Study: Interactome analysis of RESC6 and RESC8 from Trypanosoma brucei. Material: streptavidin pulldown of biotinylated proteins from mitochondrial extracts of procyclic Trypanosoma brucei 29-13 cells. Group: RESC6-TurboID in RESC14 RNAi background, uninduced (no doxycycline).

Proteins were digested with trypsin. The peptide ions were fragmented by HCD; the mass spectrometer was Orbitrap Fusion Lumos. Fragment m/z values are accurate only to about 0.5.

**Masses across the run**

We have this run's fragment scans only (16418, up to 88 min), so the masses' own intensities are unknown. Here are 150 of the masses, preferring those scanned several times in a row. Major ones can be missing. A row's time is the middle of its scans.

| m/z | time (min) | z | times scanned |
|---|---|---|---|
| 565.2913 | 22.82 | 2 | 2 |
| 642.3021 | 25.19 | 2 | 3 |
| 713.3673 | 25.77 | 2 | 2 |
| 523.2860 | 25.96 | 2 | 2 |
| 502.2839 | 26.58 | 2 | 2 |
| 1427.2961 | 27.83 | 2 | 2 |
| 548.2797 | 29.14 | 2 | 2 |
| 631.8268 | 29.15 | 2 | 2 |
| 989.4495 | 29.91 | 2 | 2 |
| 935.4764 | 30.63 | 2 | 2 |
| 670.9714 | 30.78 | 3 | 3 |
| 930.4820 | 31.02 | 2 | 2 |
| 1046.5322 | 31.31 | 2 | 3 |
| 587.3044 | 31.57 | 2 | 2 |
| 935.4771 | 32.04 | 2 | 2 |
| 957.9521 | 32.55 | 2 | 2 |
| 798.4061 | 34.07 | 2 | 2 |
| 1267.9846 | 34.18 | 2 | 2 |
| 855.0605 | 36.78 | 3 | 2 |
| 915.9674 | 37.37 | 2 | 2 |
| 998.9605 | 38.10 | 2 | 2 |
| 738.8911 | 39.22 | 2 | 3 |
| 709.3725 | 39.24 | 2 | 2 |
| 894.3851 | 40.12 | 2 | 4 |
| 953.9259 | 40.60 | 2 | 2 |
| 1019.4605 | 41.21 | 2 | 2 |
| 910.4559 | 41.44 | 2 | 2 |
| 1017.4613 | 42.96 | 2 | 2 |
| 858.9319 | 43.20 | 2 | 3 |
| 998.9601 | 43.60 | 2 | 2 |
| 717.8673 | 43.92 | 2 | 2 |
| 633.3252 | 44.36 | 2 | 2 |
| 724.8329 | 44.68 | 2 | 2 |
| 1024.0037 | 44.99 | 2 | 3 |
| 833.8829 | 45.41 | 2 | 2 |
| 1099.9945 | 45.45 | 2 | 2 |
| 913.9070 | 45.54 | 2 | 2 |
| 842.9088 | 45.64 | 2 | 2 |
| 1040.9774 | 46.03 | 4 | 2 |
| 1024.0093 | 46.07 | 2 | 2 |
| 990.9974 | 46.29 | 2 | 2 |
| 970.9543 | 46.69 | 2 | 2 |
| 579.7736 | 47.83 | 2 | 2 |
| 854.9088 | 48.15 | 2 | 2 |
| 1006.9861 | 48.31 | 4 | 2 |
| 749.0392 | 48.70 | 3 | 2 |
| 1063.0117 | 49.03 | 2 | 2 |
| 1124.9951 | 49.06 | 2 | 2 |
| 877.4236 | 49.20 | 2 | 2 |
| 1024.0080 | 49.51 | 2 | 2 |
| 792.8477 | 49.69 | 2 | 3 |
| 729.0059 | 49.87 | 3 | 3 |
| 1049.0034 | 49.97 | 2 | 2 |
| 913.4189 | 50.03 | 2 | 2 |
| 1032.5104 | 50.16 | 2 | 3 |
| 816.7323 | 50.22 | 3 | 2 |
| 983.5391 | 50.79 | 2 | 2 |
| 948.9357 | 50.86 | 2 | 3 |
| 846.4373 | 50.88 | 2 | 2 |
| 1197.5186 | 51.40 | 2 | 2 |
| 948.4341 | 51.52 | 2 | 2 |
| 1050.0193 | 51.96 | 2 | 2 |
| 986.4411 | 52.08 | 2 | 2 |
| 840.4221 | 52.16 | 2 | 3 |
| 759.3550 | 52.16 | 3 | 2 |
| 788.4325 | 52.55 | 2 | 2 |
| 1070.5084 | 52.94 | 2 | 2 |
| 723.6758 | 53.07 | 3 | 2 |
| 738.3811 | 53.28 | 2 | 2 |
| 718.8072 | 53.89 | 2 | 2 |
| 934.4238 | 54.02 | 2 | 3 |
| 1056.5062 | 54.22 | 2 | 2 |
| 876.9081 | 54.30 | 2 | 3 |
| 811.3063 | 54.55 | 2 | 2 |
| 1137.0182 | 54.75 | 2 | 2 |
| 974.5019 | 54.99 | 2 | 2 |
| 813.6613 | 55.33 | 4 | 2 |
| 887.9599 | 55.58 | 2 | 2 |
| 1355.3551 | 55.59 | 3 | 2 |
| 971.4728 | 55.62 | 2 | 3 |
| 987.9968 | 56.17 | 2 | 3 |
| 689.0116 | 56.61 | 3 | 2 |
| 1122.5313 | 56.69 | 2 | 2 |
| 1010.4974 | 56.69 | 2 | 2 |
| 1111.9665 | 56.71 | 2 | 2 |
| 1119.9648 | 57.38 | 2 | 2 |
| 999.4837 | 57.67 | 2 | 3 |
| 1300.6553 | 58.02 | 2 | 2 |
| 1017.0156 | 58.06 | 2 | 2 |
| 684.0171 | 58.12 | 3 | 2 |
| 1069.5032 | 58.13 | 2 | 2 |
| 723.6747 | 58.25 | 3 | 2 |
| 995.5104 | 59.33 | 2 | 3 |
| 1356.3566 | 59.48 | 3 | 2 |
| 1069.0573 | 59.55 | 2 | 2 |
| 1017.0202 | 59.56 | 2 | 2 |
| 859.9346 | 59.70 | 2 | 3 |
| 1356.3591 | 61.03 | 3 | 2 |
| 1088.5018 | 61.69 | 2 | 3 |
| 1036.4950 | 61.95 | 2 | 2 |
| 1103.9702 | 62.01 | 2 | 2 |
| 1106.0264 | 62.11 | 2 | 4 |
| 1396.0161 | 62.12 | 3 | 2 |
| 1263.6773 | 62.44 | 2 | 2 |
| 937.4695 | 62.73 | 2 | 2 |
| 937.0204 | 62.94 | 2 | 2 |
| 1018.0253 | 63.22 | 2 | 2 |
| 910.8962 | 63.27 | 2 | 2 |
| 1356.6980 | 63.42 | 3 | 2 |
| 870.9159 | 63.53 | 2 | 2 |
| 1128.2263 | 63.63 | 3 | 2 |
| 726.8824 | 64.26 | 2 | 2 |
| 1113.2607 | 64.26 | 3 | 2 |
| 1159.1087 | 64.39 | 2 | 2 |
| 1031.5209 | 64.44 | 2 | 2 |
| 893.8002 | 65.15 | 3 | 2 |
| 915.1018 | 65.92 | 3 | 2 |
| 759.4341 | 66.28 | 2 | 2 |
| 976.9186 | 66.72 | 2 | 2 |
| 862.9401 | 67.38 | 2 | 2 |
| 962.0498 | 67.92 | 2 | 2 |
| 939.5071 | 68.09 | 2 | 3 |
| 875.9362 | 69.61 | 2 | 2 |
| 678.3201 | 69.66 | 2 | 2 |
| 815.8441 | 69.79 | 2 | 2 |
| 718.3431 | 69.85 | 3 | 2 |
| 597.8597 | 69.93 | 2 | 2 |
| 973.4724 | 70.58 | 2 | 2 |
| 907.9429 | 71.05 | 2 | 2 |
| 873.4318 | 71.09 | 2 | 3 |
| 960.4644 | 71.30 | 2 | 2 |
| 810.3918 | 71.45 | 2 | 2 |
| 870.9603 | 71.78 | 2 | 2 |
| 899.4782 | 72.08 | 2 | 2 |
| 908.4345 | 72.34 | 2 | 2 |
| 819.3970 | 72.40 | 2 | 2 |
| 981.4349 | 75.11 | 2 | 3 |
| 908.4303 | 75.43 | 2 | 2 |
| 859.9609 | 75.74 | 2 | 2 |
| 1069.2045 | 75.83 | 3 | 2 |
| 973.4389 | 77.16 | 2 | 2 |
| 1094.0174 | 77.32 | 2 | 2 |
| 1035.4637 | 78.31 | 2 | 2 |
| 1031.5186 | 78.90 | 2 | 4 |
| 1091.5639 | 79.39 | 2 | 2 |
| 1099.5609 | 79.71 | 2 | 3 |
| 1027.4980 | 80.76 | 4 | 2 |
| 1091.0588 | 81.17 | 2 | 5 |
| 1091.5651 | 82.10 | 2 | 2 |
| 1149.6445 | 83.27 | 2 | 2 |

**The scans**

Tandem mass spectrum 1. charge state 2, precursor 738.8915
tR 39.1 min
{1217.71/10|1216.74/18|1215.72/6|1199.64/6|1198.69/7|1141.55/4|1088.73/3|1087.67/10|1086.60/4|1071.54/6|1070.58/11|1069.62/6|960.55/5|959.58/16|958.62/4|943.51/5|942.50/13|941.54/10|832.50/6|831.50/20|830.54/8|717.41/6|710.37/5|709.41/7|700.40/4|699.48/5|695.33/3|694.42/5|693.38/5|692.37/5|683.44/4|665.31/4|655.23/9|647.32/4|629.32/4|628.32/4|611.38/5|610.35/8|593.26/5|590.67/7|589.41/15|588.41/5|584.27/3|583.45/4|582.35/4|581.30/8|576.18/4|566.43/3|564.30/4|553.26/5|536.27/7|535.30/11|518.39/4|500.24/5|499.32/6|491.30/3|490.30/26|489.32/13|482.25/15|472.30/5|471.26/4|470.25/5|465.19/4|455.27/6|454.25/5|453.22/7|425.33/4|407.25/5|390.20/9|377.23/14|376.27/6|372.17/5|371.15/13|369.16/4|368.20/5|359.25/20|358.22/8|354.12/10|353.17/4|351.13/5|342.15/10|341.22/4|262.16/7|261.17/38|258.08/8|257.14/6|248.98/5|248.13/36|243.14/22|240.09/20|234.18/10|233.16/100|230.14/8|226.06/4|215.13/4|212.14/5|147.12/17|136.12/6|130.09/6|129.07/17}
Peak annotations: y1 +K (147.12) | y2 +T (248.13) | y3 +E (377.23) | y4 +L (490.30) | y5 +V (589.41) | y6 +Q (717.41) | y7 +N (831.50) | y8 +Q (959.58) | y9 +Q (1087.67) | y10 +E (1216.74) | b2 +FL (261.17) | b3 +E (390.20) | b4 +Q (518.39) | y1-18 (129.07) | y2-18 (230.14) | y4-18 (472.30) | y6-18 (699.48) | y8-18 (941.54) | y8-17 (942.50) | y9-18 (1069.62) | y9-17 (1070.58) | y9-18(2+) (535.30) | y10-18 (1198.69) | b2-18 (243.14) | b5-18 (628.32) | b5-17 (629.32) | a2 (233.16) | y3-18 or y6(2+) (359.25) | y4 iso1 (491.30) | y7 iso1 (832.50) | y8-17 iso1 (943.51) | y8 iso1 (960.55) | y9-17 iso1 (1071.54) | y9 iso1 (1088.73) | y10 iso1 (1217.71)
Best candidate: FLEQQNQVLETK, 99%

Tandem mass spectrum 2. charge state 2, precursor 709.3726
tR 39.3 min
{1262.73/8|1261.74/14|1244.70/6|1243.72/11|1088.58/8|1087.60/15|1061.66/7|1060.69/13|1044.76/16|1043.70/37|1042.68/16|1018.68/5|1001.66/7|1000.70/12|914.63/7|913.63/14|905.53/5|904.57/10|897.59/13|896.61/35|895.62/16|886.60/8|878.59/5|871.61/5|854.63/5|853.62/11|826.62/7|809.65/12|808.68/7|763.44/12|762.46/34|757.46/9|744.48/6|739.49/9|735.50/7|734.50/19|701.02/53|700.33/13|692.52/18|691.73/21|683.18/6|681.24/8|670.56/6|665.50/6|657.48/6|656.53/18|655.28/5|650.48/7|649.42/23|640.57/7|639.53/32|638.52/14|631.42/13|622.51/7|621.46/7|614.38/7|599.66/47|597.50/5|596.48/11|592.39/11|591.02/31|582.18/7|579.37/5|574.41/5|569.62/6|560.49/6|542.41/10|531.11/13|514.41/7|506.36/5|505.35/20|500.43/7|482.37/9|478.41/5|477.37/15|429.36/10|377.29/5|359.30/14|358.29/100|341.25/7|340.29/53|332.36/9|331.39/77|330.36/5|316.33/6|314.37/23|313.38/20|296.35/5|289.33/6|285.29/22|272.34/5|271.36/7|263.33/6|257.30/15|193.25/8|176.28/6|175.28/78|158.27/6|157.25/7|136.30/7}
Peak annotations: y1 +R (175.28) | y2 +R (331.39) | y5 +PLD (656.53) | y7 +GI (826.62) | y8 +S (913.63) | y9 +F (1060.69) | y9(2+) (531.11) | y10(2+) +H (599.66) | b3 +GYH (358.29) | b4 +F (505.35) | b5 +S (592.39) | b6 +G (649.42) | b7 +I (762.46) | b10 +PLD (1087.60) | b11 +R (1243.72) | y1-18 (157.25) | y2-18 (313.38) | y2-17 (314.37) | y3-17 (429.36) | y4-17 (542.41) | y5-18 (638.52) | y5-17 (639.53) | y7-18 (808.68) | y8-18 (895.62) | y8-17 (896.61) | y9-18 (1042.68) | y9-17 (1043.70) | b3-18 (340.29) | b5-18 (574.41) | b6-18 (631.42) | b7-18 (744.48) | a2 (193.25) | a3 (330.36) | a4 (477.37) | a7 (734.50) | prec-18(2+) (700.33) | imm. Y (136.30) | b3 iso1 (359.30) | b4 iso1 (506.36) | y5-17 iso1 (640.57) | b6 iso1 (650.48) | y5 iso1 (657.48) | b7 iso1 (763.44) | y8-17 iso1 (897.59) | y8 iso1 (914.63) | y9-17 iso1 (1044.76) | y9 iso1 (1061.66) | b10 iso1 (1088.58) | b11 iso1 (1244.70)
Best candidate: GYHFSGIPLDRR, 99%

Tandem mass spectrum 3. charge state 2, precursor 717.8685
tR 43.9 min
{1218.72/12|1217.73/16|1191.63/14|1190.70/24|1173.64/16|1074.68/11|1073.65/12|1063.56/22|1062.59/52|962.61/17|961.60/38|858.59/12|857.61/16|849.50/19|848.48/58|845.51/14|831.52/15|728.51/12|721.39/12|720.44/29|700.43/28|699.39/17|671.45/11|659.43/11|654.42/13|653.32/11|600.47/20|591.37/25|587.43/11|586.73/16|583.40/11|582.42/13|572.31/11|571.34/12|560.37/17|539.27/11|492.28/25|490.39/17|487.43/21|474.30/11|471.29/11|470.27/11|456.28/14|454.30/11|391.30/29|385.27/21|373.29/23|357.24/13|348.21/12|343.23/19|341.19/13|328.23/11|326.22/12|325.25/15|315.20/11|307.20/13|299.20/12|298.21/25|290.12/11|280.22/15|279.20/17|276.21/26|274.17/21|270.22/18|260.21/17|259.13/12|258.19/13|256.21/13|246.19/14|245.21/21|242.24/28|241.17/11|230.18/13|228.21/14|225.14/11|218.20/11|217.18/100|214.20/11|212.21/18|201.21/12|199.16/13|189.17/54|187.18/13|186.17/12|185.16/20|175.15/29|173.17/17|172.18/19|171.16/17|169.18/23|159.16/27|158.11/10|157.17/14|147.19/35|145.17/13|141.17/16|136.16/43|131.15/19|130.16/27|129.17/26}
Peak annotations: y1 +R (175.15) | y2 +T (276.21) | y4 +SE (492.28) | y5 +V (591.37) | y6 +E (720.44) | y7 +Q (848.48) | y8 +L (961.60) | y9 +T (1062.59) | y10 +Q (1190.70) | b2 +ML (245.21) | b3 +Q (373.29) | b4 +T (474.30) | b5 +L (587.43) | y1-18 (157.17) | y2-18 (258.19) | y10-17 (1173.64) | b4-18 (456.28) | a2 (217.18) | y6 iso1 (721.39) | y7 iso1 (849.50) | y8 iso1 (962.61) | y9 iso1 (1063.56) | y10 iso1 (1191.63)
Best candidate: MLQTLQEVSETR, 99%

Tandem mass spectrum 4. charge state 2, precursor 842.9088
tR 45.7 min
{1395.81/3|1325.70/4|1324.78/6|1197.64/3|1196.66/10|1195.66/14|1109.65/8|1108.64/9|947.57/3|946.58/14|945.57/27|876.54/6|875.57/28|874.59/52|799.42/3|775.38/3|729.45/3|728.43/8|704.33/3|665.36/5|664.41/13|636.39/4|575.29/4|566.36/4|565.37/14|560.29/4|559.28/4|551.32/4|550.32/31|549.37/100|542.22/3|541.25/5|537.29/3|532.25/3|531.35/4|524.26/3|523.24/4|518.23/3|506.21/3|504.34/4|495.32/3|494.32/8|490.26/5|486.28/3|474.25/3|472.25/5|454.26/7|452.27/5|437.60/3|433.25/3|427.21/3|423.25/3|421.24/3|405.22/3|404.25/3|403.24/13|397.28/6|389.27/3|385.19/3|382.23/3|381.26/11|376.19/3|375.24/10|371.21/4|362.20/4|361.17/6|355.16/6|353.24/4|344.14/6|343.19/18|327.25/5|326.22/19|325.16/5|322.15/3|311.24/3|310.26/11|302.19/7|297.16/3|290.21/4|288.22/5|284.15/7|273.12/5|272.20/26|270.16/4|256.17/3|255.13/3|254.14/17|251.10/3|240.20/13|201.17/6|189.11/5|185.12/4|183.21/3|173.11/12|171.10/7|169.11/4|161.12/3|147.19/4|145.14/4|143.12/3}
Peak annotations: y1 +K (147.19) | y2 +Y (310.26) | y3 +A (381.26) | y4 +A (452.27) | y5 +P (549.37) | y6 +D (664.41) | y8 +PI (874.59) | y9 +A (945.57) | y10 +Y (1108.64) | y11 +S (1195.66) | y12 +E (1324.78) | y13 +A (1395.81) | b2 +ST (189.11) | b3 +T (290.21) | b4 +A (361.17) | b5 +E (490.26) | y5-18 (531.35) | b2-18 (171.10) | b3-18 (272.20) | b4-18 (343.19) | b5-18 (472.25) | b6-18 (559.28) | a2 (161.12) | y3 iso1 (382.23) | y5 iso1 (550.32) | y6 iso1 (665.36) | y8 iso1 (875.57) | y9 iso1 (946.58) | y10 iso1 (1109.65) | y11 iso1 (1196.66) | y12 iso1 (1325.70)
Best candidate: STTAESYAPIDPAAYK, 99%

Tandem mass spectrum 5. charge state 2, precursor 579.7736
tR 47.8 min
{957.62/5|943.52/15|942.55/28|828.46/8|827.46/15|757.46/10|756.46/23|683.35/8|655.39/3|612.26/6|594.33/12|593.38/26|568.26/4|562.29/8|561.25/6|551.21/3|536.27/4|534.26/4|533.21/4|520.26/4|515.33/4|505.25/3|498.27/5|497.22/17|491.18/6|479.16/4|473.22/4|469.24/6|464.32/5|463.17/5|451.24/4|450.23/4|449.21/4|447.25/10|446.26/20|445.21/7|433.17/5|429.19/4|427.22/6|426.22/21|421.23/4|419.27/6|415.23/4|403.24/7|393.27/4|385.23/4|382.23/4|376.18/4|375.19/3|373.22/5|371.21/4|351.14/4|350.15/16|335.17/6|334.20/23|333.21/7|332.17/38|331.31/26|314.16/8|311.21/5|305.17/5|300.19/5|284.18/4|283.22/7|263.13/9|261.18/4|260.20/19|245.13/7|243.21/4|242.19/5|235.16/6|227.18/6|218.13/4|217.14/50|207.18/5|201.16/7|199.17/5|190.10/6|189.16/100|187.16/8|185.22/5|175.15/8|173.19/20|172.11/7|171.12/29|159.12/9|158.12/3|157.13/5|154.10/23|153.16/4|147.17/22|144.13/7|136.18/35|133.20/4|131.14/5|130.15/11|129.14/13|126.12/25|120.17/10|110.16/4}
Peak annotations: y1 +K (147.17) | y2 +L (260.20) | y3 +A (331.31) | y4 +D (446.26) | y5 +F (593.38) | y6 +Y (756.46) | y7 +A (827.46) | y8 +D (942.55) | b2 +SE (217.14) | b3 +D (332.17) | b4 +A (403.24) | y1-18 (129.14) | b2-18 (199.17) | b3-18 (314.16) | b4-18 (385.23) | a2 (189.16) | a4 (375.19) | imm. F (120.17) | imm. Y (136.18) | y5 iso1 (594.33) | y6 iso1 (757.46) | y7 iso1 (828.46) | y8 iso1 (943.52)
Best candidate: SEDAYFDALK, 99%

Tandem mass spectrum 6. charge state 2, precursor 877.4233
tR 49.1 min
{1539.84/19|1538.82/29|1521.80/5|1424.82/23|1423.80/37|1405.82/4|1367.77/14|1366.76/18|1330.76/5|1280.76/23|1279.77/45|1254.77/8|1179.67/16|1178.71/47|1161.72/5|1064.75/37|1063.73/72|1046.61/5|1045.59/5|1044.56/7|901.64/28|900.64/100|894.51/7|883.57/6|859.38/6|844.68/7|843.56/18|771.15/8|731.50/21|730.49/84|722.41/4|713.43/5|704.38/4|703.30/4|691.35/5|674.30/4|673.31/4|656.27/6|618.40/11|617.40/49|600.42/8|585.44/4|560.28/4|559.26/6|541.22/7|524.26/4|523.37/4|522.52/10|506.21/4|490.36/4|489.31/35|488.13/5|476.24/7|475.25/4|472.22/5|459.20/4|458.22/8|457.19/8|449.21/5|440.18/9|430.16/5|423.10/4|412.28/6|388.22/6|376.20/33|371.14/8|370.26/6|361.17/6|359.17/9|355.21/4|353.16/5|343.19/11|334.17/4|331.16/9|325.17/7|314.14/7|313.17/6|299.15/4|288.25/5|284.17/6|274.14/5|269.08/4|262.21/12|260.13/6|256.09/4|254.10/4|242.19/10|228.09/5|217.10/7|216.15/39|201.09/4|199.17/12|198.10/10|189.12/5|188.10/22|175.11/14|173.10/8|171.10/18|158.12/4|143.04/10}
Peak annotations: y1 +R (175.11) | y2 +S (262.21) | y3 +N (376.20) | y4 +I (489.31) | y5 +Q (617.40) | y6 +L (730.49) | y7 +I (843.56) | y8 +G (900.64) | y9 +Y (1063.73) | y10 +D (1178.71) | y11 +T (1279.77) | y12 +S (1366.76) | y13 +G (1423.80) | y14 +D (1538.82) | b2 +NT (216.15) | b3 +D (331.16) | b4 +G (388.22) | b5 +S (475.25) | b7 +TD (691.35) | y1-17 (158.12) | y3-17 (359.17) | y4-17 (472.22) | y5-17 (600.42) | y6-17 (713.43) | y8-17 (883.57) | y10-17 (1161.72) | y13-18 (1405.82) | y14-17 (1521.80) | b2-18 (198.10) | b2-17 (199.17) | b3-18 (313.17) | b3-17 (314.14) | b4-18 (370.26) | b4-17 (371.14) | b5-18 (457.19) | b6-17 (559.26) | b7-18 (673.31) | b7-17 (674.30) | a2 (188.10) | y4 iso1 (490.36) | y5 iso1 (618.40) | y6 iso1 (731.50) | y7 iso1 (844.68) | y8 iso1 (901.64) | y9 iso1 (1064.75) | y10 iso1 (1179.67) | y11 iso1 (1280.76) | y12 iso1 (1367.77) | y13 iso1 (1424.82) | y14 iso1 (1539.84)
Best candidate: NTDGSTDYGILQINSR, 99%

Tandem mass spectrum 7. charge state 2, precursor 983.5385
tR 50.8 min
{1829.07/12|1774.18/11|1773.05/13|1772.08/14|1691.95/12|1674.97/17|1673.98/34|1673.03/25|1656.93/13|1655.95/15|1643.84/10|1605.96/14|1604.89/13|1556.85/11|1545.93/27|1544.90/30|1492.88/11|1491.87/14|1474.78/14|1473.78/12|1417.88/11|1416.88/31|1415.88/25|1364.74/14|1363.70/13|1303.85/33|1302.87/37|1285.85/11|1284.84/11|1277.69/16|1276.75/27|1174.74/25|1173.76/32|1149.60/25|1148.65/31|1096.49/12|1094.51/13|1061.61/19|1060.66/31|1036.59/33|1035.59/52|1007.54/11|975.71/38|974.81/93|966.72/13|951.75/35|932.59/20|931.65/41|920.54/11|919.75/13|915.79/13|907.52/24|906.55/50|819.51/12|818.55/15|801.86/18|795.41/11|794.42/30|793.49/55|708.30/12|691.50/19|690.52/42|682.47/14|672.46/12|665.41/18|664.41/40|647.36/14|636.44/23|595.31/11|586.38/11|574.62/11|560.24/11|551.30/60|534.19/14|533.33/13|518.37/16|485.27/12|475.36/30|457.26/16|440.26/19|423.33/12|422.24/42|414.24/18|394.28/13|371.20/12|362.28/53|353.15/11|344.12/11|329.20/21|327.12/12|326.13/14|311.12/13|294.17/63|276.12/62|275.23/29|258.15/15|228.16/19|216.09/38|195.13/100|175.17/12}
Peak annotations: y2 +KK (275.23) | y3 +S (362.28) | y4 +L (475.36) | y6 +SQ (690.52) | y7 +Q (818.55) | y8 +L (931.65) | y9 +E (1060.66) | y10 +I (1173.76) | y11 +E (1302.87) | y12 +L (1415.88) | y13 +E (1544.90) | y14 +Q (1673.03) | y15 +V (1772.08) | y16 +G (1829.07) | b2 +HG (195.13) | b3 +V (294.17) | b4 +Q (422.24) | b5 +E (551.30) | b6 +L (664.41) | b7 +E (793.49) | b8 +I (906.55) | b9 +E (1035.59) | b9(2+) (518.37) | b10 +L (1148.65) | b11 +Q (1276.75) | b12 +S (1363.70) | b13 +Q (1491.87) | b14 +L (1604.89) | b15 +S (1691.95) | y5-17 (586.38) | y6-18 (672.46) | y14-17 (1655.95) | b3-18 (276.12) | b5-18 (533.33) | b6-17 (647.36) | b13-18 (1473.78) | b13-17 (1474.78) | b15-18 (1673.98) | a4 (394.28) | a6 (636.44) | a9 (1007.54) | prec-18(2+) (974.81) | b4 iso1 (423.33) | b6 iso1 (665.41) | y6 iso1 (691.50) | b7 iso1 (794.42) | b8 iso1 (907.52) | y8 iso1 (932.59) | b9 iso1 (1036.59) | y9 iso1 (1061.61) | b10 iso1 (1149.60) | y10 iso1 (1174.74) | b11 iso1 (1277.69) | y11 iso1 (1303.85) | b12 iso1 (1364.74) | b13 iso1 (1492.88) | y13 iso1 (1545.93) | b14 iso1 (1605.96) | y14-17 iso1 (1656.93) | b15-18 iso1 (1674.97) | y15 iso1 (1773.05)
Best candidate: HGVQELEIELQSQLSKK, 99%

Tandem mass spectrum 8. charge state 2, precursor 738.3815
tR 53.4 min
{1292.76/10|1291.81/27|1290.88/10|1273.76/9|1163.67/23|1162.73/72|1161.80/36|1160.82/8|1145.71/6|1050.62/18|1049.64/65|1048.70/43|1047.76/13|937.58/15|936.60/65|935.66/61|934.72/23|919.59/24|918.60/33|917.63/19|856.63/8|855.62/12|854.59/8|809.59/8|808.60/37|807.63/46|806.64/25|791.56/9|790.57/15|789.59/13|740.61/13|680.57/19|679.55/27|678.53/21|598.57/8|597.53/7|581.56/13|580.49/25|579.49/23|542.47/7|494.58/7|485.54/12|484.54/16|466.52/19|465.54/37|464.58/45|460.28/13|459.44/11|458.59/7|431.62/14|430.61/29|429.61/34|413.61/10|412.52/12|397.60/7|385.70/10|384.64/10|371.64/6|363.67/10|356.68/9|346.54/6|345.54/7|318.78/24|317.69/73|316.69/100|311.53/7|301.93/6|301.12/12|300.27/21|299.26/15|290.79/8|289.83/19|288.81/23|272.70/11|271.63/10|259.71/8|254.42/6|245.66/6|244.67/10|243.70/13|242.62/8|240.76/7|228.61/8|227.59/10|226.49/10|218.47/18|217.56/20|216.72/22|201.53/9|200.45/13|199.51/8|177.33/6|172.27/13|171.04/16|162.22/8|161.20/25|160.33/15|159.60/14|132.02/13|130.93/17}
Peak annotations: y3 +STR (363.67) | y4 +T (464.58) | y5 +D (579.49) | y6 +V (678.53) | y7 +Q (806.64) | y8 +Q (934.72) | y9 +L (1047.76) | y10 +L (1160.82) | b3 +WEL (429.61) | b4 +L (542.47) | y3-18 (345.54) | y7-17 (789.59) | y8-17 (917.63)
Best candidate: WELLQQVDTSTR, 90%

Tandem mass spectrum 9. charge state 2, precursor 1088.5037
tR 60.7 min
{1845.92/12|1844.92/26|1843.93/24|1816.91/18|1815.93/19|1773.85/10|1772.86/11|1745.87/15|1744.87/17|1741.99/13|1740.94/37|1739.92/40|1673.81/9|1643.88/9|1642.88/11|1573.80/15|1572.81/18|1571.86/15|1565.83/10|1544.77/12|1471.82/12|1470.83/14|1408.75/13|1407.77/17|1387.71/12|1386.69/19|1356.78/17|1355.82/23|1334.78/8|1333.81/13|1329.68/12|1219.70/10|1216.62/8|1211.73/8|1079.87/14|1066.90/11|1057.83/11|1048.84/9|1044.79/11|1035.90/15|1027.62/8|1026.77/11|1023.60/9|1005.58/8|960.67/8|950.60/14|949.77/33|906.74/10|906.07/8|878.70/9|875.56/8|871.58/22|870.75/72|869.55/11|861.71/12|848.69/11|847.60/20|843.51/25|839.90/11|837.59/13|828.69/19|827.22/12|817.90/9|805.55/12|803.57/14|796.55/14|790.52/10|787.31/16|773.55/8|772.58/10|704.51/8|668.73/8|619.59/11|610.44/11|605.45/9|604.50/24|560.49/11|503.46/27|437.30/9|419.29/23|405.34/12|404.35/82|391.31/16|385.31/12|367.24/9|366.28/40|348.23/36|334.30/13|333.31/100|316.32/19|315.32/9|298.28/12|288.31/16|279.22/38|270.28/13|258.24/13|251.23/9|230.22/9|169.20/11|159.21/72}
Peak annotations: y2 +WK (333.31) | y3 +A (404.35) | y4 +V (503.46) | y5 +T (604.50) | y6 +W (790.52) | y7 +G (847.60) | y8 +L (960.67) | y13 (1333.81) | y14 +D[+21.9819] (1470.83) | y15 +T (1571.86) | y16 +A (1642.88) | y17 +P (1739.92) | y17(2+) (870.75) | y18(2+) +A (906.07) | y19(2+) +S (949.77) | b2 +YD (279.22) | b3 +S (366.28) | b4 +A (437.30) | b8 (843.51) | b13 (1216.62) | b14 +L (1329.68) | b15 +G (1386.69) | b16 +W (1572.81) | b17 +T (1673.81) | b18 +V (1772.86) | b19 +A (1843.93) | y2-18 (315.32) | y2-17 (316.32) | y6-18 (772.58) | b3-18 (348.23) | b4-18 (419.29) | a2 (251.23) | a16 (1544.77) | a18 (1744.87) | a19 (1815.93) | prec-18(2+) (1079.87) | imm. W (159.21) | b3 iso1 (367.24) | y3 iso1 (405.34) | y7 iso1 (848.69) | y13 iso1 (1334.78) | b15 iso1 (1387.71) | y14 iso1 (1471.82) | b16 iso1 (1573.80) | y16 iso1 (1643.88) | y17 iso1 (1740.94) | b18 iso1 (1773.85) | b19 iso1 (1844.92)
Best candidate: YDSAPATDGSGTALGWTVAWK, carrying a sodium ion in place of a proton (+21.982 Da) at an undetermined site, 90%

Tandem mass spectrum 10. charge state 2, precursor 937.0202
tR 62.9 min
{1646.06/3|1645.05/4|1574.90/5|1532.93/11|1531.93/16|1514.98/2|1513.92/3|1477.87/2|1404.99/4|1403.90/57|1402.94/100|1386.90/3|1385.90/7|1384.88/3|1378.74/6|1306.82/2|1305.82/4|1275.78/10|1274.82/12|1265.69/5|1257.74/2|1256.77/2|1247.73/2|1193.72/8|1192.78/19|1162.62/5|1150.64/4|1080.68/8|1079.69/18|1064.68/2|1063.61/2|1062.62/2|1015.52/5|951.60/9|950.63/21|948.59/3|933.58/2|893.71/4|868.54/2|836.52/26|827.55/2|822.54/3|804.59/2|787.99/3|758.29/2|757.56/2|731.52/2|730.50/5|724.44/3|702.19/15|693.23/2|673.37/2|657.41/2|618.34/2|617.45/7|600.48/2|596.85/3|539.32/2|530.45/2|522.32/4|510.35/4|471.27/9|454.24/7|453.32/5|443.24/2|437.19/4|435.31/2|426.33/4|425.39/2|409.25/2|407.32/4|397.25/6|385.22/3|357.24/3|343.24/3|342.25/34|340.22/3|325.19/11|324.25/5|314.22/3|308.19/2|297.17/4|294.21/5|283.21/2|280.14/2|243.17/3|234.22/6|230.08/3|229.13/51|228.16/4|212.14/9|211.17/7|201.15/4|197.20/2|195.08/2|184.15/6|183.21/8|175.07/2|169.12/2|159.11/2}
Peak annotations: y4 (530.45) | y5 +S (617.45) | y6 +I (730.50) | y7 +Y (893.71) | y8 +G (950.63) | y9 +E (1079.69) | y10 +L (1192.78) | y11 +I (1305.82) | y12 +P (1402.94) | y12(2+) (702.19) | y13 +E (1531.93) | y14 +L (1645.05) | b2 +NN (229.13) | b3 +L (342.25) | b4 +E (471.27) | b11 (1256.77) | y8-17 (933.58) | y9-17 (1062.62) | y12-18 (1384.88) | y12-17 (1385.90) | y13-18 (1513.92) | b2-18 (211.17) | b2-17 (212.14) | b3-18 (324.25) | b3-17 (325.19) | b4-18 (453.32) | b4-17 (454.24) | a2 (201.15) | a3 (314.22) | y5 iso1 (618.34) | y6 iso1 (731.52) | y8 iso1 (951.60) | y9 iso1 (1080.68) | y10 iso1 (1193.72) | b11 iso1 (1257.74) | y11 iso1 (1306.82) | y12-17 iso1 (1386.90) | y12 iso1 (1403.90) | y13 iso1 (1532.93) | y14 iso1 (1646.06)
Best candidate: NNLEPILEGYISNLRK, 99%

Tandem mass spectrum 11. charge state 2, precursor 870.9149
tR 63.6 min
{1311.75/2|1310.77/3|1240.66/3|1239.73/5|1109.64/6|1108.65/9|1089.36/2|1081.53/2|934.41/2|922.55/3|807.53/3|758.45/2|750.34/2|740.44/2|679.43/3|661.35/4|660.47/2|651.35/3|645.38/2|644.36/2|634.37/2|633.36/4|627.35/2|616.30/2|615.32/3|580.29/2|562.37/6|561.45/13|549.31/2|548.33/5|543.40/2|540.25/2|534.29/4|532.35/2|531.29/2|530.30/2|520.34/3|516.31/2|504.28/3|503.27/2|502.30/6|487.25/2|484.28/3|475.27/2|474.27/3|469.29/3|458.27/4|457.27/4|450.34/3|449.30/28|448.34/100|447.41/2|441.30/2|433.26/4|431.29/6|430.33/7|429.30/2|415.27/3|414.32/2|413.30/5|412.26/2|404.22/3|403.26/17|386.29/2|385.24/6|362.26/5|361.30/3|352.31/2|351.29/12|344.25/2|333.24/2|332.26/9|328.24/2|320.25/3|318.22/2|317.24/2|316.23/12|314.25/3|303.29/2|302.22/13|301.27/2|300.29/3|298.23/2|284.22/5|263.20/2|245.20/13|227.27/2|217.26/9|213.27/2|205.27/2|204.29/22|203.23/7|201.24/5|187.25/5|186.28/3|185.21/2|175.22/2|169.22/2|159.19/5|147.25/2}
Peak annotations: y1 +K (147.25) | y2 +G (204.29) | y3 +F (351.29) | y4 +P (448.34) | y5 +I (561.45) | y6 +V (660.47) | y7 +F (807.53) | y8 +D (922.55) | y10 +GE (1108.65) | y11 +M (1239.73) | y12 +A (1310.77) | b3 +VSD (302.22) | b5 +EA (502.30) | b6 +M (633.36) | b9 +GED (934.41) | b10 +F (1081.53) | y2-18 (186.28) | y4-18 (430.33) | y5-18 (543.40) | b3-18 (284.22) | b4-18 (413.30) | b5-18 (484.28) | b6-18 (615.32) | a2 (159.19) | a4 (403.26) | a5 (474.27) | y3 iso1 (352.31) | y4 iso1 (449.30) | b5 iso1 (503.27) | y5 iso1 (562.37) | b6 iso1 (634.37) | y10 iso1 (1109.64) | y11 iso1 (1240.66) | y12 iso1 (1311.75)
Best candidate: VSDEAMGEDFVIPFGK, 99%

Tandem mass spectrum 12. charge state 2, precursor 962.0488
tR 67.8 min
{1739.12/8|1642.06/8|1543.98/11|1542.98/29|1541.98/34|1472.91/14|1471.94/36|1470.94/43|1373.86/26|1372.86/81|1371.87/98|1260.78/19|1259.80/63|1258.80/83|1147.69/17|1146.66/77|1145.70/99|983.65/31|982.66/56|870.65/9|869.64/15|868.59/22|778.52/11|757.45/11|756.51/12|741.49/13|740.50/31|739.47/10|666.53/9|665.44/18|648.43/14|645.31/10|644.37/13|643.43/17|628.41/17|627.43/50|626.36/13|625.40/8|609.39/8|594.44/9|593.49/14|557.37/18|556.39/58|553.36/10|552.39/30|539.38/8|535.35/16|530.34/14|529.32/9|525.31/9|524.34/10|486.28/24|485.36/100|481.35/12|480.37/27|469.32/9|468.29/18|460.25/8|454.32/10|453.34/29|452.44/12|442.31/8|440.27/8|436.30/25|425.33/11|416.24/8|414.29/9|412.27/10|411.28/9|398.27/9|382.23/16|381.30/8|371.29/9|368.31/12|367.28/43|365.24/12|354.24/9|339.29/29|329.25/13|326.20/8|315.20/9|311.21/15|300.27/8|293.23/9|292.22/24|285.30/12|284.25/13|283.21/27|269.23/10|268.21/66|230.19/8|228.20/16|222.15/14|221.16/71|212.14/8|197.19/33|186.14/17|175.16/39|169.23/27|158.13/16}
Peak annotations: y1 +R (175.16) | y4 +PNV (485.36) | y5 +A (556.39) | y6 +A (627.43) | y7 +L (740.50) | y8 +Q (868.59) | y9 +N (982.66) | y10 +Y (1145.70) | y11 +L (1258.80) | y12 +L (1371.87) | y13 +V (1470.94) | y14 +A (1541.98) | b2 +NA (186.14) | b3 +P (283.21) | b4 +V (382.23) | b5 +A (453.34) | b6 +V (552.39) | b7 +L (665.44) | b8 +L (778.52) | y3-17 (371.29) | y4-17 (468.29) | y5-17 (539.38) | y6-18 (609.39) | b2-17 (169.23) | b4-17 (365.24) | b5-17 (436.30) | b6-17 (535.35) | b7-17 (648.43) | a4 (354.24) | a5 (425.33) | a6 (524.34) | a2 or y1-17 (158.13) | b5 iso1 (454.32) | y4 iso1 (486.28) | b6 iso1 (553.36) | y5 iso1 (557.37) | y6 iso1 (628.41) | b7 iso1 (666.53) | y7 iso1 (741.49) | y8 iso1 (869.64) | y9 iso1 (983.65) | y10 iso1 (1146.66) | y11 iso1 (1259.80) | y12 iso1 (1372.86) | y13 iso1 (1471.94) | y14 iso1 (1542.98)
Best candidate: NAPVAVLLYNQLAAPNVR, 99%

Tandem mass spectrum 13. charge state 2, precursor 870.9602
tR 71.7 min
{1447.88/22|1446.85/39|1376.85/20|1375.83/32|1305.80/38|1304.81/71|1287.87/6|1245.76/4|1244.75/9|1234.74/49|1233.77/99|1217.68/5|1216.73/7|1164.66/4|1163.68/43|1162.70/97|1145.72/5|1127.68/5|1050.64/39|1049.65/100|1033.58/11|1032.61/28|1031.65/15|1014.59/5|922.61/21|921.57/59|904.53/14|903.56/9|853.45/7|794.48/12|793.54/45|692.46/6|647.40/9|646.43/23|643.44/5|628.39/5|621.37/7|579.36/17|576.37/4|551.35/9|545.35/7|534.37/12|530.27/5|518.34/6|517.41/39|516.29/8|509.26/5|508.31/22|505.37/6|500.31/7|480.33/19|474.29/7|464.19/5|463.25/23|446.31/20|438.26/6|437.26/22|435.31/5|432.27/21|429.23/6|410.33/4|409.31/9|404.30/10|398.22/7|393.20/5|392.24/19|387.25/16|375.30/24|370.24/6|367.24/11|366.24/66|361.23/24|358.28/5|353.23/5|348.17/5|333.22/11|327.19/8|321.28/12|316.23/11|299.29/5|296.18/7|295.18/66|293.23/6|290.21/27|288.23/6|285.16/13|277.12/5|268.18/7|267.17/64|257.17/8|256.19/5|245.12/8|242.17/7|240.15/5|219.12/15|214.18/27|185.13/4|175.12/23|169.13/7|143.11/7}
Peak annotations: y1 +R (175.12) | y2 +I (288.23) | y3 +S (375.30) | y4 +A (446.31) | y5 +A (517.41) | y6 +E (646.43) | y7 +F (793.54) | y8 +Q (921.57) | y9 +Q (1049.65) | y10 +L (1162.70) | y11 +A (1233.77) | y12 +A (1304.81) | y13 +A (1375.83) | y14 +A (1446.85) | b2 +FF (295.18) | b3 +A (366.24) | b4 +A (437.26) | b5 +A (508.31) | b6 +A (579.36) | b7 +L (692.46) | y3-17 (358.28) | y4-17 (429.23) | y5-17 (500.31) | y6-18 (628.39) | y8-18 (903.56) | y8-17 (904.53) | y9-18 (1031.65) | y9-17 (1032.61) | y10-17 (1145.72) | y11-17 (1216.73) | b2-18 (277.12) | b3-18 (348.17) | a2 (267.17) | a4 (409.31) | a5 (480.33) | a6 (551.35) | b3 iso1 (367.24) | b4 iso1 (438.26) | b5 iso1 (509.26) | y5 iso1 (518.34) | y6 iso1 (647.40) | y7 iso1 (794.48) | y8 iso1 (922.61) | y9-17 iso1 (1033.58) | y9 iso1 (1050.64) | y10 iso1 (1163.68) | y11-17 iso1 (1217.68) | y11 iso1 (1234.74) | y12 iso1 (1305.80) | y13 iso1 (1376.85) | y14 iso1 (1447.88)
Best candidate: FFAAAALQQFEAASIR, 99%

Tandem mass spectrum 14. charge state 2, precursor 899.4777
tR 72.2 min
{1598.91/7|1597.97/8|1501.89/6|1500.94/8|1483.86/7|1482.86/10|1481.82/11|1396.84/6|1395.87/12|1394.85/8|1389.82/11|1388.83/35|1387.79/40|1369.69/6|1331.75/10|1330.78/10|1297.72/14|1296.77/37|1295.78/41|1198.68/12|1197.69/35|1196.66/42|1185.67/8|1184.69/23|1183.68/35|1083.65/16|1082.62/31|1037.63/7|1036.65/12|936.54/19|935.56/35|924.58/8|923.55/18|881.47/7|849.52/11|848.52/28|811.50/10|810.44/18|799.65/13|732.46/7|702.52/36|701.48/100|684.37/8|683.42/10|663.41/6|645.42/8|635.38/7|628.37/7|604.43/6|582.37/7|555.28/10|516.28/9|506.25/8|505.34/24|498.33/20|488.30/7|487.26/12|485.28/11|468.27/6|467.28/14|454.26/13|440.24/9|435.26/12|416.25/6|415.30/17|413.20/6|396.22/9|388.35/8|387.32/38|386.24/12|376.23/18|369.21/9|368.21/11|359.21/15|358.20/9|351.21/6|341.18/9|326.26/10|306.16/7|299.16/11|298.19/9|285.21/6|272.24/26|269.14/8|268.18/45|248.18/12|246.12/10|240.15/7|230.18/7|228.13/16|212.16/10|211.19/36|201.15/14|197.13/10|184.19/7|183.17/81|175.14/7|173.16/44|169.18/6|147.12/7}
Peak annotations: y1 +K (147.12) | y2 +T (248.18) | y3 +Q (376.23) | y4 +E (505.34) | y5 +V (604.43) | y6 +P (701.48) | y7 +F (848.52) | y8 +S (935.56) | y9 +F (1082.62) | y10 +T (1183.68) | y11 +F (1330.78) | y12 +G (1387.79) | y13 +L (1500.94) | y14 +P (1597.97) | y14(2+) (799.65) | b2 +TV (201.15) | b3 +P (298.19) | y2-18 (230.18) | y3-18 (358.20) | y3-17 (359.21) | y4-18 (487.26) | y6-18 (683.42) | y12-18 (1369.69) | b2-18 (183.17) | a2 (173.16) | a13 (1394.85) | y4 iso1 (506.25) | y6 iso1 (702.52) | y7 iso1 (849.52) | y8 iso1 (936.54) | y9 iso1 (1083.65) | y10 iso1 (1184.69) | y11 iso1 (1331.75) | y12 iso1 (1388.83) | y13 iso1 (1501.89) | y14 iso1 (1598.91)
Best candidate: TVPLGFTFSFPVEQTK, 99%

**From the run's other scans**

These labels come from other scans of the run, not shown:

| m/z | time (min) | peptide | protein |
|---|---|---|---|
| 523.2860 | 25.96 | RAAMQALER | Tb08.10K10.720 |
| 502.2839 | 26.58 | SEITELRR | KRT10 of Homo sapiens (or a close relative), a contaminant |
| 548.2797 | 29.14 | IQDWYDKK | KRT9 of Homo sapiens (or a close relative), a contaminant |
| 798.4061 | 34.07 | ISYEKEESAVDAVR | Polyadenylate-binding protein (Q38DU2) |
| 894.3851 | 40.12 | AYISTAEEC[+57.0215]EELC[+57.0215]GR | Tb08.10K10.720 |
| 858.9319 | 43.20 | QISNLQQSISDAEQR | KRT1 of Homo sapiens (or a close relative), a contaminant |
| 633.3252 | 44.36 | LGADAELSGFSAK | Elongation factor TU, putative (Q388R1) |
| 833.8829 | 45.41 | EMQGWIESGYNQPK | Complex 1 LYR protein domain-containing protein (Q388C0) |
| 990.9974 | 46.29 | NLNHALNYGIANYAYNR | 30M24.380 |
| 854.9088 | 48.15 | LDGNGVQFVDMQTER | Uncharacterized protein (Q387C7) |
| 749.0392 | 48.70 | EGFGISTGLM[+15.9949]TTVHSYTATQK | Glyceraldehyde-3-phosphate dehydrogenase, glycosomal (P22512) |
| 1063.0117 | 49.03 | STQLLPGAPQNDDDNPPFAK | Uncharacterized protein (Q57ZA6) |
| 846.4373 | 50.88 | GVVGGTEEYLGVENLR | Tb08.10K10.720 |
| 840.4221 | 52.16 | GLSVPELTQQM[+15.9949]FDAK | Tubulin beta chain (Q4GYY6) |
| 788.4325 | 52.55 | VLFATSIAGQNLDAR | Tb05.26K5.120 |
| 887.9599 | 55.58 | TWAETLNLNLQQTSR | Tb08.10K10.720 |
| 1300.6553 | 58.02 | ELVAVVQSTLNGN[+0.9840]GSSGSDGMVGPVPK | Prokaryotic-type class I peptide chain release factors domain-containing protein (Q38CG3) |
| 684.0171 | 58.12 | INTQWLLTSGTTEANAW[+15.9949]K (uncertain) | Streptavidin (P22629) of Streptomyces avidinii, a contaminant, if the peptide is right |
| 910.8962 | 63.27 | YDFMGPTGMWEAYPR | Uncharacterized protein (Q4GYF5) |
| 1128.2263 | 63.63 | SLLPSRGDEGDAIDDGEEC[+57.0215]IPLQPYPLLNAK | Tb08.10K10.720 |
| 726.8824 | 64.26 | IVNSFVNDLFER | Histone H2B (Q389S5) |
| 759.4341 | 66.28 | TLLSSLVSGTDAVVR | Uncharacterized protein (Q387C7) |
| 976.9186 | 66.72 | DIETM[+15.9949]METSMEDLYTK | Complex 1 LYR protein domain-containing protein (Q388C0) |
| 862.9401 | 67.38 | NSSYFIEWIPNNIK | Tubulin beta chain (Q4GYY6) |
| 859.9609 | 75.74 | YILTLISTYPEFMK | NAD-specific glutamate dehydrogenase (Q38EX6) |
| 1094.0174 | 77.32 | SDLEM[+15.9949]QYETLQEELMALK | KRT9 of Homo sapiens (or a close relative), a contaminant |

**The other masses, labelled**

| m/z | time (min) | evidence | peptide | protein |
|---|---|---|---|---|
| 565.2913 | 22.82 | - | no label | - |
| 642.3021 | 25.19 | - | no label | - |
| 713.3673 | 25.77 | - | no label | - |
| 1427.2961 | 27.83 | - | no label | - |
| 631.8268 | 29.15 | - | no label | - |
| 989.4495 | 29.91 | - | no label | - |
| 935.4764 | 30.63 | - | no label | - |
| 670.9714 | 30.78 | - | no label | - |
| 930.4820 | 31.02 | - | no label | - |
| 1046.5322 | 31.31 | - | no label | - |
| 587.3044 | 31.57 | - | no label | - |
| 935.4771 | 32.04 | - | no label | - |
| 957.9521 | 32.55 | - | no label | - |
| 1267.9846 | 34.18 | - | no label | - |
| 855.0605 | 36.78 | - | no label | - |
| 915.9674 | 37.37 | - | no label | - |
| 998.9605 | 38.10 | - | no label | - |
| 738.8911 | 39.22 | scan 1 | FLEQQNQVLETK | - |
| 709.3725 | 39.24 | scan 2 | GYHFSGIPLDRR | Tb08.10K10.720 |
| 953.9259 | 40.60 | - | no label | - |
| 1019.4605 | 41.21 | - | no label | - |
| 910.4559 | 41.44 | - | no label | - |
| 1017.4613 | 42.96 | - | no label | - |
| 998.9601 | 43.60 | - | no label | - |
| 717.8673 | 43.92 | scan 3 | MLQTLQEVSETR | Tb08.10K10.200 |
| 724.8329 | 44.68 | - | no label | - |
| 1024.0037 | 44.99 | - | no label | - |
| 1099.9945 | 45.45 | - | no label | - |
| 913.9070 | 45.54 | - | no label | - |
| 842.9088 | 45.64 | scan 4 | STTAESYAPIDPAAYK | Microtubule-associated protein 2 (Q4FKN8) |
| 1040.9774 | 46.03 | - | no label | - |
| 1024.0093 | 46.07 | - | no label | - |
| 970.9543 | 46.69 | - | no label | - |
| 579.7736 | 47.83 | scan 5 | SEDAYFDALK | Tb03.25B21.124 |
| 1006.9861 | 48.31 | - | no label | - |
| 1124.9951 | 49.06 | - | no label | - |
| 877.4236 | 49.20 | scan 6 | NTDGSTDYGILQINSR | LYZ of Gallus gallus, a contaminant |
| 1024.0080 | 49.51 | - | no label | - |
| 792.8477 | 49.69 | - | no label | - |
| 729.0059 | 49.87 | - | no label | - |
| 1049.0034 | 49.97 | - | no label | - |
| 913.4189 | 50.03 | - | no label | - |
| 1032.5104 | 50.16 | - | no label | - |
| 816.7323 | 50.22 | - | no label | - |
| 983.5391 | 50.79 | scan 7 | HGVQELEIELQSQLSKK | KRT9 of Homo sapiens (or a close relative), a contaminant |
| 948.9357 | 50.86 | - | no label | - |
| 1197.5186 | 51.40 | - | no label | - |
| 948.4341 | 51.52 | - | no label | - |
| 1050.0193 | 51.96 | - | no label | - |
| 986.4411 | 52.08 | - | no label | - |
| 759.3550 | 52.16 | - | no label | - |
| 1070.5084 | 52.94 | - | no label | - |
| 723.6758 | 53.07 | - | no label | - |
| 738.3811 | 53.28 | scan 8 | WELLQQVDTSTR | KRT1 of Homo sapiens (or a close relative), a contaminant |
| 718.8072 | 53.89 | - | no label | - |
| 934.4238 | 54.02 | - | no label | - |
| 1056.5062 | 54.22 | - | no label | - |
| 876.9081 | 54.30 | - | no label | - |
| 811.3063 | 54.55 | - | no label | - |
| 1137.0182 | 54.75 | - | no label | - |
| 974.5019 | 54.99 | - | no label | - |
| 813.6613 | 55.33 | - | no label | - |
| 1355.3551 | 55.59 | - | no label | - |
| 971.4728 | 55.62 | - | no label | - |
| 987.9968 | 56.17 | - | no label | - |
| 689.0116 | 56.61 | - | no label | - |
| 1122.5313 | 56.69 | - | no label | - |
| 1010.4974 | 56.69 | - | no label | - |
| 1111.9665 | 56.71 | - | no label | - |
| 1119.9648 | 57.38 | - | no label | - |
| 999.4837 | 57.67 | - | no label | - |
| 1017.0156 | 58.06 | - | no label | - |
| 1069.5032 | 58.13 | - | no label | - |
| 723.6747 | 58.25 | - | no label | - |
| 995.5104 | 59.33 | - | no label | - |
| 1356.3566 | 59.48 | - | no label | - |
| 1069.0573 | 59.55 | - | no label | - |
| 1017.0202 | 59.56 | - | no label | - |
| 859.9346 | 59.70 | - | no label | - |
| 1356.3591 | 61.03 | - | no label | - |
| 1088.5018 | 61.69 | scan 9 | YDSAPATDGSGTALGWTVAWK with a sodium ion in place of a proton (+21.982 Da); the site is not settled | Streptavidin (P22629) of Streptomyces avidinii, a contaminant |
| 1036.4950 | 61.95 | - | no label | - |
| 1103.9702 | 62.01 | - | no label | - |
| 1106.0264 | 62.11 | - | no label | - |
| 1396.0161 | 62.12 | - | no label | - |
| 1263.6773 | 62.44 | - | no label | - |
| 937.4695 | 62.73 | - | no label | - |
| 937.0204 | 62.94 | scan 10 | NNLEPILEGYISNLRK | - |
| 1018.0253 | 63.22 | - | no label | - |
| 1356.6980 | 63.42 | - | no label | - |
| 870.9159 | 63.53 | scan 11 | VSDEAMGEDFVIPFGK | Tb03.30P12.440 |
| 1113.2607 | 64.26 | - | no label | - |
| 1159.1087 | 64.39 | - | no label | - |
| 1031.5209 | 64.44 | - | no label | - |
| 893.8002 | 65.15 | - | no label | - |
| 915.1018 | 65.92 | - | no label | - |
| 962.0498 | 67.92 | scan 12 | NAPVAVLLYNQLAAPNVR | 25N14.160 |
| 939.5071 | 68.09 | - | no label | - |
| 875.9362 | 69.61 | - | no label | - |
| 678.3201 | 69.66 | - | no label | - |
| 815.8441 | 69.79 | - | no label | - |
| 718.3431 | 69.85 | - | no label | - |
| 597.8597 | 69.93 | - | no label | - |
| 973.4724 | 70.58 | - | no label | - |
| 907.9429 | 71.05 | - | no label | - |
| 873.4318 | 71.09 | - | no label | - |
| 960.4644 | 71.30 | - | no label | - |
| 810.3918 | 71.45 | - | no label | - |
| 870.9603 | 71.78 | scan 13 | FFAAAALQQFEAASIR | Uncharacterized protein (Q38B62) |
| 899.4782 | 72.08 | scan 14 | TVPLGFTFSFPVEQTK | Phosphotransferase (Q38C41) |
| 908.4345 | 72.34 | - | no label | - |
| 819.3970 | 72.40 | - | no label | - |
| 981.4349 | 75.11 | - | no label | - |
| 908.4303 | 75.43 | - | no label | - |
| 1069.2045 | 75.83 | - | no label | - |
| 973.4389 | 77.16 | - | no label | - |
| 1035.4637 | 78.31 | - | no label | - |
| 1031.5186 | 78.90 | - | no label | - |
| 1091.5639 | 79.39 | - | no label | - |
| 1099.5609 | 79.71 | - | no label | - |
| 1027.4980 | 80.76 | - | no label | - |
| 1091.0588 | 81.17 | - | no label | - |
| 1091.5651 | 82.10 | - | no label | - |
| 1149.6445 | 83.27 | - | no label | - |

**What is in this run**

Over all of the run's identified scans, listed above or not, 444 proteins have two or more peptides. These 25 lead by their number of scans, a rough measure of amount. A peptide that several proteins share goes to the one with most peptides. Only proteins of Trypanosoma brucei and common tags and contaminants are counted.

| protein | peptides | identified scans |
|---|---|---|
| Streptavidin (P22629, Streptomyces avidinii), a common contaminant | 42 | 501 |
| Acetyl-CoA carboxylase, putative (Tb08.10K10.720, Q57YR7) | 129 | 236 |
| Keratin, type II cytoskeletal 1 (KRT1, P04264, Homo sapiens), a common contaminant | 57 | 162 |
| Keratin, type I cytoskeletal 10 (KRT10, P13645, Homo sapiens), a common contaminant | 43 | 119 |
| Uncharacterized protein (Tb10.26.0630, Q389K6) | 62 | 81 |
| Keratin, type II cytoskeletal 2 epidermal (KRT2, P35908, Homo sapiens), a common contaminant | 45 | 66 |
| Keratin, type I cytoskeletal 9 (KRT9, P35527, Homo sapiens), a common contaminant | 31 | 66 |
| Uncharacterized protein (30M24.380, Q586P5) | 46 | 57 |
| 3-methylcrotonyl-CoA carboxylase, putative (Tb08.10K10.840, Q57YQ4) | 29 | 57 |
| Uncharacterized protein (Tb11.39.0010, Q386X1) | 36 | 50 |
| Tubulin beta chain (TB927.1.2330, Q4GYY6) | 21 | 48 |
| Tubulin alpha chain (TB927.1.2340, Q4GYY5) | 26 | 44 |
| RNA-editing substrate-binding complex 6 protein domain-containing protein (Tb05.26K5.120, Q57ZX7) | 28 | 40 |
| Reiske iron-sulfur protein, mitochondrial (Tb09.211.4700, Q38D40) | 19 | 39 |
| Uncharacterized protein (Tb10.389.1160, Q388Z1) | 28 | 36 |
| Uncharacterized protein (Tb08.5H5.480, Q57UJ2) | 30 | 35 |
| Prokaryotic-type class I peptide chain release factors domain-containing protein (Tb10.70.7440, Q38CG3) | 25 | 35 |
| 73 kDa paraflagellar rod protein (PFRC, Q26789) | 25 | 30 |
| Uncharacterized protein (Tb08.5H5.720, Q57UI2) | 27 | 29 |
| Kinteoplast poly(A) polymerase complex 1 subunit (Tb11.01.7510, Q381K1) | 25 | 29 |
| Keratin, type II cytoskeletal 5 (KRT5, P13647, Homo sapiens), a common contaminant | 23 | 29 |
| NAD-specific glutamate dehydrogenase (Tb09.160.4310, Q38EX6) | 22 | 29 |
| Trypsin (P00761, Sus scrofa), a common contaminant | 16 | 29 |
| Complex 1 LYR protein domain-containing protein (Tb10.61.1790, Q388C0) | 22 | 28 |
| Elongation factor 1-alpha 1 (TEF1, P86934) | 16 | 27 |